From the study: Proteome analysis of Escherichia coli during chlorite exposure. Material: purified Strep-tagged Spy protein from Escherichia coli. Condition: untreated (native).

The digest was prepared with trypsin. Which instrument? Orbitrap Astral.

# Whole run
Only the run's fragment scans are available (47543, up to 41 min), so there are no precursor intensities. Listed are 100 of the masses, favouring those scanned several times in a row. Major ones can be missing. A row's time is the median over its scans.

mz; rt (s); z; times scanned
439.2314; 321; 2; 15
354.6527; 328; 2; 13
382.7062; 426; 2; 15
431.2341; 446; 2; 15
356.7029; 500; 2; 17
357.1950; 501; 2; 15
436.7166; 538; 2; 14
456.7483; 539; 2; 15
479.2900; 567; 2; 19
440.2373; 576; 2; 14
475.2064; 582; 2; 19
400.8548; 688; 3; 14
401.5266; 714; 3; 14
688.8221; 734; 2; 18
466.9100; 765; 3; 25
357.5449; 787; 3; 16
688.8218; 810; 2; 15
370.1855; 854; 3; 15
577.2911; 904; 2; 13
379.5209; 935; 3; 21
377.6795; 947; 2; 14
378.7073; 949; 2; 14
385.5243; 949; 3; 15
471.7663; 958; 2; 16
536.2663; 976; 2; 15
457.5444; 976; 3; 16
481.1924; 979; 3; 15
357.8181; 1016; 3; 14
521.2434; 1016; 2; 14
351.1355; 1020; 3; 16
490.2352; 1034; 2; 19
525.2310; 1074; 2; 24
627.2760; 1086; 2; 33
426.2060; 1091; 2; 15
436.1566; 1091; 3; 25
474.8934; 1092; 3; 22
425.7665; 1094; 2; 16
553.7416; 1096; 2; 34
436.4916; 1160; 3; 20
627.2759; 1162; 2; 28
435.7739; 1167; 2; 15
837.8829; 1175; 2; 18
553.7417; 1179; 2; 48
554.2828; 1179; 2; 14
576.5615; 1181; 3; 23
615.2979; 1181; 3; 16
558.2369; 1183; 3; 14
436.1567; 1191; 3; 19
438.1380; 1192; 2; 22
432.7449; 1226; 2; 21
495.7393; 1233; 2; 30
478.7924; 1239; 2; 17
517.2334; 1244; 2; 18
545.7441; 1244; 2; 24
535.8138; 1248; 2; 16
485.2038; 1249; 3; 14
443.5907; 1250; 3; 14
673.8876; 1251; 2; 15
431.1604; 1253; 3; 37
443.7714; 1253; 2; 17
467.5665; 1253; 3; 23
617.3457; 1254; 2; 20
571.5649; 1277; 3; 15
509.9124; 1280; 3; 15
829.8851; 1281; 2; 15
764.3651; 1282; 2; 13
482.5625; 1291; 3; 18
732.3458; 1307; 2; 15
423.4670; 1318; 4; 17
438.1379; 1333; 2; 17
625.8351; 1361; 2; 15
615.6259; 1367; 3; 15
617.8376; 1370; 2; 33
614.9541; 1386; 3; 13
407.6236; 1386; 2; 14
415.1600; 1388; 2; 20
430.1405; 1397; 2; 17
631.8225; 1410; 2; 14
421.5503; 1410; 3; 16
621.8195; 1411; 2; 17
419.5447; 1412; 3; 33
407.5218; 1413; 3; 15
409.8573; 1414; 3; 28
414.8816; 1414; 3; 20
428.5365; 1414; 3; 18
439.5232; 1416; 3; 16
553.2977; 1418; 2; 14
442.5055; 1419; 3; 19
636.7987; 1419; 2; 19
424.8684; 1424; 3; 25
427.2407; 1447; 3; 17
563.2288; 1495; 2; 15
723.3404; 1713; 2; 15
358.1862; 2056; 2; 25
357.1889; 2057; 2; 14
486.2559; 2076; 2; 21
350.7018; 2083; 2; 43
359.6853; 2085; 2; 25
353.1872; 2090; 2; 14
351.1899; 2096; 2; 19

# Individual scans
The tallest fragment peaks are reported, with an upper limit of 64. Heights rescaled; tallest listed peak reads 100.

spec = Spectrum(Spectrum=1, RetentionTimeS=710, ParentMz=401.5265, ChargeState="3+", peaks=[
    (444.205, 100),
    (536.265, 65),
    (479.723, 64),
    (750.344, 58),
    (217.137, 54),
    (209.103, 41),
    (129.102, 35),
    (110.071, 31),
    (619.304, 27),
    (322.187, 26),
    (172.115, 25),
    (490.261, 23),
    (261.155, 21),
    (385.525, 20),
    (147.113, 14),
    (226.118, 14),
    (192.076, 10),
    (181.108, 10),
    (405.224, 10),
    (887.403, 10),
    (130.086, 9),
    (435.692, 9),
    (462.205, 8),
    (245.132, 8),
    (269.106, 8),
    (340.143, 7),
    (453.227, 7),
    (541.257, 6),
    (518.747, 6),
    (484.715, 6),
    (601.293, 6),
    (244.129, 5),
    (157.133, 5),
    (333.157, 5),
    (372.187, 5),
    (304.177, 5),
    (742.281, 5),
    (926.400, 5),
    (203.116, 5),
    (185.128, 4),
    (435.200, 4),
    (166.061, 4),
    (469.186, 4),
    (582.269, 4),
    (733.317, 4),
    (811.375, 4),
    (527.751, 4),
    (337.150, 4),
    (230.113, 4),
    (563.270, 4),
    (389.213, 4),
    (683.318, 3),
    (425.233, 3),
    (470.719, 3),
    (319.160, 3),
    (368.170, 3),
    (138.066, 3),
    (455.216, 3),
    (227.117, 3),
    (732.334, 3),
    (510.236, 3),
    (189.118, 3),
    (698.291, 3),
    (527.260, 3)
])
Best hit: MLAHMETQNK
Reliability: very high, 99%
Peak assignments: immonium H at 110.071 | y1-18 at 129.102 | y1-17 at 130.086 | y1 at 147.113 | internal LA-28 at 157.133 | internal AH-28 at 181.108 | internal LA at 185.128 | internal AH at 209.103 | a2 at 217.137 | b4^2+ at 227.117 | internal TQ at 230.113 | y2-17 at 244.129 | b2 at 245.132 | y2 at 261.155 | internal HM at 269.106 | internal LAH at 322.187 | internal AHM at 340.143 | y3-17 at 372.187 | y3 at 389.213 | a4 at 425.233 | y7-18^2+ at 435.200 | y7-17^2+ at 435.692 | y7^2+ at 444.205 | b4 at 453.227 | internal AHME at 469.186 | y8-18^2+ at 470.719 | y8^2+ at 479.723 | y4 at 490.261 | y9-18^2+ at 527.260 | y9-17^2+ at 527.751 | y9^2+ at 536.265 | y5-18 at 601.293 | y5 at 619.304 | y6-18 at 732.334 | y6-17 at 733.317 | y6 at 750.344 | y7 at 887.403

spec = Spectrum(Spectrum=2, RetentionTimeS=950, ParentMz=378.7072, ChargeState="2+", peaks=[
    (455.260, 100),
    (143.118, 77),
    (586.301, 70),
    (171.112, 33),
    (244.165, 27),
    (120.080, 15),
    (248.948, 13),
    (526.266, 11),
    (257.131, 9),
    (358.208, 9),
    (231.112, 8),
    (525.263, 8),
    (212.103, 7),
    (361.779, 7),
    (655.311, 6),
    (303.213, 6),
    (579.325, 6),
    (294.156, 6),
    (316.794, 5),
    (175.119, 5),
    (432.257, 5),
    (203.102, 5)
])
Best hit: GLMPNPK
Reliability: very high, 98%
Peak assignments: a2 at 143.118 | b2 at 171.112 | internal PN at 212.103 | y2 at 244.165 | y3 at 358.208 | y4 at 455.260 | y5 at 586.301

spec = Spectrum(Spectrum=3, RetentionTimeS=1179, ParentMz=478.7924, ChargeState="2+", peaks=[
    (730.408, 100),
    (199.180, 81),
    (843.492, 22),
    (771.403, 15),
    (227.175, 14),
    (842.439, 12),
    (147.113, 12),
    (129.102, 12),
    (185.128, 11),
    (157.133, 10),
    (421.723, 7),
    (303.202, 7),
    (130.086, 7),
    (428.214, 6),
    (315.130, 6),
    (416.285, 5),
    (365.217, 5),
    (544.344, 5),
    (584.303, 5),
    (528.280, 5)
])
Best hit: IIGEQLGVK
Reliability: very high, 99%
Peak assignments: y1-18 at 129.102 | y1-17 at 130.086 | y1 at 147.113 | a2 at 199.180 | b2 at 227.175 | y3 at 303.202 | internal GEQ at 315.130 | y4 at 416.285 | internal IGEQ at 428.214 | y5 at 544.344 | y7 at 730.408 | y8 at 843.492

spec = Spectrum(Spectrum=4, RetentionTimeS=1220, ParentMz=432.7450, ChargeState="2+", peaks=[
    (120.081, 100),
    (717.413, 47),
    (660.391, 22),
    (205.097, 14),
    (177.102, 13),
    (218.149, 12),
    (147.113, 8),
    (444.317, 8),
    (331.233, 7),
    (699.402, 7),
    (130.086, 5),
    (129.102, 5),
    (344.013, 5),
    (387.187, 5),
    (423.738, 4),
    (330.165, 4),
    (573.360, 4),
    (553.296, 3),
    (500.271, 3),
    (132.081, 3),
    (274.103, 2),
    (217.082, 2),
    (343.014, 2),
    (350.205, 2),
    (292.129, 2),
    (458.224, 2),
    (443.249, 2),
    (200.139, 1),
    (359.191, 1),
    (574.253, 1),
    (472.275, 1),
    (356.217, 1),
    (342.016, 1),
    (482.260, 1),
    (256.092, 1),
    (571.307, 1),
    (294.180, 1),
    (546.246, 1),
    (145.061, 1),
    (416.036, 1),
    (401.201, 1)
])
Best hit: FGSELLAK
Reliability: very high, 99%
Peak assignments: immonium F at 120.081 | y1-18 at 129.102 | y1-17 at 130.086 | internal GS at 145.061 | y1 at 147.113 | a2 at 177.102 | y2-18 at 200.139 | b2 at 205.097 | internal SE at 217.082 | y2 at 218.149 | internal GSE-18 at 256.092 | internal GSE at 274.103 | b3 at 292.129 | internal SEL at 330.165 | y3 at 331.233 | y7-18^2+ at 350.205 | internal ELL at 356.217 | internal GSEL at 387.187 | p-18^2+ at 423.738 | internal SELL at 443.249 | y4 at 444.317 | y5 at 573.360 | y6 at 660.391 | y7-18 at 699.402 | y7 at 717.413

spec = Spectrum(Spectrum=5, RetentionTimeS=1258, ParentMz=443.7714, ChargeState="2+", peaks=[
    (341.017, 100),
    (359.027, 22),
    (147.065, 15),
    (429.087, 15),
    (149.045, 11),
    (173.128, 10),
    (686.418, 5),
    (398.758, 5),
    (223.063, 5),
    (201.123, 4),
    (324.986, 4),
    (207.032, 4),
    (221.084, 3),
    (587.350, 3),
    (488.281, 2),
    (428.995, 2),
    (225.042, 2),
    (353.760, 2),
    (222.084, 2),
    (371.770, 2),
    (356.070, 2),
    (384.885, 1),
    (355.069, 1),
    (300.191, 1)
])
Best hit: SIVVAIER
Reliability: high, 90%
Peak assignments: a2 at 173.128 | b2 at 201.123 | b3 at 300.191 | y4 at 488.281 | y5 at 587.350 | y6 at 686.418

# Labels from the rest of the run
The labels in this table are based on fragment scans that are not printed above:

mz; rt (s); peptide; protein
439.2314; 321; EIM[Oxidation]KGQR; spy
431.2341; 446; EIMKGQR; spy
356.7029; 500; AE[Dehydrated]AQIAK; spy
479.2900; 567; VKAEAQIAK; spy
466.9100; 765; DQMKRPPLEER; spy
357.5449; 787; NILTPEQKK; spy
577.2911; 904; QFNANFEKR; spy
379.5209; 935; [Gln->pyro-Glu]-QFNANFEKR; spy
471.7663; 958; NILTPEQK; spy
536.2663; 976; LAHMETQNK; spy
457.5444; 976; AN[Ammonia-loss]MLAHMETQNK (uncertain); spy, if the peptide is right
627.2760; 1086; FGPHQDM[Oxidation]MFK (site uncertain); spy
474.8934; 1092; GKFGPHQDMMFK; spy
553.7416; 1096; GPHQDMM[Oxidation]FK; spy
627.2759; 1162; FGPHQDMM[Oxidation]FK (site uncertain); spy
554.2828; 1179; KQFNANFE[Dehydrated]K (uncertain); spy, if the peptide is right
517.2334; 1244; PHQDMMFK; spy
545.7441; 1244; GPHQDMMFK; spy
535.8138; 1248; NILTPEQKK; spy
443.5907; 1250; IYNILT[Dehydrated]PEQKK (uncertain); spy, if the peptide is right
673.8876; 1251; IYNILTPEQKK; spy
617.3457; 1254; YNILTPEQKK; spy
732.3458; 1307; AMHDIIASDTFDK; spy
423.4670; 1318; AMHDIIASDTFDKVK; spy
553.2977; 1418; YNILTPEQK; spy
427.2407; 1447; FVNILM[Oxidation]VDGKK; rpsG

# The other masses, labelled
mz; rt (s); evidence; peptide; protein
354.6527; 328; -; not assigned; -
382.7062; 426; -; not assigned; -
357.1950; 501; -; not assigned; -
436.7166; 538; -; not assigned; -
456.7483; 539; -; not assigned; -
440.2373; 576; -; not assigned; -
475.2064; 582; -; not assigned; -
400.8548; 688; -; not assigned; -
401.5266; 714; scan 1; MLAHMETQNK; spy
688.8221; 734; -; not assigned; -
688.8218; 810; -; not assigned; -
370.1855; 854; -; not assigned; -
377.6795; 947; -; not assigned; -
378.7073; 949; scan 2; GLMPNPK; rplA
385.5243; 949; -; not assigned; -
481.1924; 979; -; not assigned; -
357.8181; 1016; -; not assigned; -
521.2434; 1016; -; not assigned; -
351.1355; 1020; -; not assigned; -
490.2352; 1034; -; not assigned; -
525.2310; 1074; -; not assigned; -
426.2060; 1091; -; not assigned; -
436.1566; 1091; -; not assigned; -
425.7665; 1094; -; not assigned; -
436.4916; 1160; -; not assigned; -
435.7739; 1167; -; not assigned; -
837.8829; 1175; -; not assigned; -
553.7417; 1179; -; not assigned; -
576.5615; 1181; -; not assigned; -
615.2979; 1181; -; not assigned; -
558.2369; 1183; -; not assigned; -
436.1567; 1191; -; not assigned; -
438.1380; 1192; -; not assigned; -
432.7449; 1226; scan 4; FGSELLAK; rpsG
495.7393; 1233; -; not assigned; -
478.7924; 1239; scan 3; IIGEQLGVK; acpP
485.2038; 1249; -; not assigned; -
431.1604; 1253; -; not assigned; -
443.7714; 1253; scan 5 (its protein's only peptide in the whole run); SIVVAIER; rpsQ (rests on one peptide)
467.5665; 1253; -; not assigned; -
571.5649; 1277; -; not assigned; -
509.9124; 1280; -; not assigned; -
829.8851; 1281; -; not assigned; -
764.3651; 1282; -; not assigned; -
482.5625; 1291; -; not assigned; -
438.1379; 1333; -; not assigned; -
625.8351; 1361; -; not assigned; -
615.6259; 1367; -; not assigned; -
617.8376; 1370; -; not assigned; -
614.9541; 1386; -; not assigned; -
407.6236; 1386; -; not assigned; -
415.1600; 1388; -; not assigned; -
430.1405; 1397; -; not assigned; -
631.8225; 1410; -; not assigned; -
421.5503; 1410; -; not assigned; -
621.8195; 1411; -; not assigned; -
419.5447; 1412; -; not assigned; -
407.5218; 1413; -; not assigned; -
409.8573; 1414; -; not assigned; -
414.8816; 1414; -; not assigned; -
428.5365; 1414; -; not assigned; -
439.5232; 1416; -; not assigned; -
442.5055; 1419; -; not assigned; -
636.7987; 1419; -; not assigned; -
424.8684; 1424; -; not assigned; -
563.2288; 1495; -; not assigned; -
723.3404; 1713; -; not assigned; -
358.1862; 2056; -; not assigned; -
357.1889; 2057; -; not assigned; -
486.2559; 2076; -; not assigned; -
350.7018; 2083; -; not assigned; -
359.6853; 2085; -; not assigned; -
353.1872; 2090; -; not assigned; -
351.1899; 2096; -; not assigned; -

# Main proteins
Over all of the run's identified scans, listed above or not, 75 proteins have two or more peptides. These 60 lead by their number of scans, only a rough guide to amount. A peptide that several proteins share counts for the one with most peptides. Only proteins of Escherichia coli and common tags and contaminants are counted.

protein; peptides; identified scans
Periplasmic chaperone Spy (spy, P77754); 67; 1647
Dihydrolipoyllysine-residue acetyltransferase component of pyruvate dehydrogenase complex (aceF, P06959); 32; 79
Small ribosomal subunit protein uS4 (rpsD, P0A7W0); 15; 75
Small ribosomal subunit protein uS7 (rpsG, P66607); 14; 66
Chaperone protein DnaK (dnaK, P0A6Z0); 25; 57
Small ribosomal subunit protein uS3 (rpsC, P0A7V5); 22; 57
Small ribosomal subunit protein uS13 (rpsM, P0A7T1); 13; 47
Dihydrolipoyl dehydrogenase (lpdA, P0A9P2); 21; 46
Small ribosomal subunit protein uS9 (rpsI, P0A7X5); 13; 45
Small ribosomal subunit protein uS5 (rpsE, P0A7W3); 12; 45
Large ribosomal subunit protein uL2 (rplB, P60424); 15; 38
Large ribosomal subunit protein uL1 (rplA, P0A7L2); 12; 37
Large ribosomal subunit protein uL3 (rplC, P60440); 11; 32
Large ribosomal subunit protein bL20 (rplT, P0A7L5); 10; 28
Dihydrolipoyllysine-residue succinyltransferase component of 2-oxoglutarate dehydrogenase complex (sucB, P0AFG7); 11; 25
Large ribosomal subunit protein bL17 (rplQ, P0AG46); 8; 24
Small ribosomal subunit protein uS14 (rpsN, P0AG61); 7; 23
Large ribosomal subunit protein uL24 (rplX, P60625); 8; 21
Small ribosomal subunit protein uS19 (rpsS, P0A7U5); 4; 20
Ribosomal large subunit pseudouridine synthase B (rluB, Q8X4Q8); 9; 19
Large ribosomal subunit protein uL13 (rplM, P0AA12); 8; 18
Large ribosomal subunit protein bL21 (rplU, P0AG49); 7; 18
Large ribosomal subunit protein bL19 (rplS, P0A7K8); 6; 18
Large ribosomal subunit protein uL23 (rplW, P0ADZ2); 6; 17
Small ribosomal subunit protein bS20 (rpsT, P0A7U9); 4; 17
Large ribosomal subunit protein uL15 (rplO, P02413); 7; 16
Tryptophanase (tnaA, P0A853); 9; 14
Small ribosomal subunit protein bS21 (rpsU, P68681); 5; 14
Small ribosomal subunit protein bS1 (rpsA, P0AG69); 8; 13
Large ribosomal subunit protein bL9 (rplI, P0A7R3); 8; 13
Ribosomal large subunit pseudouridine synthase C (rluC, P0AA39); 7; 13
Large ribosomal subunit protein uL22 (rplV, P61177); 6; 13
Small ribosomal subunit protein uS11 (rpsK, P0A7S1); 6; 13
Small ribosomal subunit protein bS6 (rpsF, P0A4D1); 4; 13
Trypsin (P00761, Sus scrofa), a common contaminant; 4; 13
Small ribosomal subunit protein uS10 (rpsJ, P0A7R7); 4; 12
Small ribosomal subunit protein uS8 (rpsH, P0A7W9); 4; 12
Small ribosomal subunit protein bS18 (rpsR, P0A7T9); 5; 11
GTPase ObgE/CgtA (obgE, P42641); 5; 9
Small ribosomal subunit protein uS15 (rpsO, P0ADZ4); 4; 9
Small ribosomal subunit protein uS12 (rpsL, P0A7S5); 2; 8
Large ribosomal subunit protein uL18 (rplR, P0C020); 4; 7
ATP-dependent RNA helicase SrmB (srmB, P21507); 4; 7
Small ribosomal subunit protein bS16 (rpsP, P0A7T5); 2; 7
Large ribosomal subunit protein uL6 (rplF, P0AG57); 5; 6
DNA-directed RNA polymerase subunit alpha (rpoA, P0A7Z6); 4; 6
Integration host factor subunit alpha (ihfA, P0A6X9); 4; 6
Large ribosomal subunit protein bL28 (rpmB, P0A7M4); 3; 6
DNA-binding protein HU-alpha (hupA, P0ACF2); 3; 6
DNA-binding protein HU-beta (hupB, P0ACF6); 3; 6
FKBP-type peptidyl-prolyl cis-trans isomerase SlyD (slyD, P0A9L1); 2; 6
SsrA-binding protein (smpB, P0A834); 2; 6
Regulator of ribonuclease activity B (rraB, P0AF91); 2; 6
Translation initiation factor IF-3 (infC, P0A709); 4; 5
Acyl carrier protein (acpP, P0A6B0); 3; 5
DNA-directed RNA polymerase subunit beta' (rpoC, P0A8T8); 3; 5
Albumin (ALB, P02769, Bos taurus), a common contaminant; 3; 5
Tail-specific protease (prc, P23865); 2; 5
Large ribosomal subunit protein uL4 (rplD, P60725); 4; 4
Large ribosomal subunit protein uL5 (rplE, P62401); 3; 4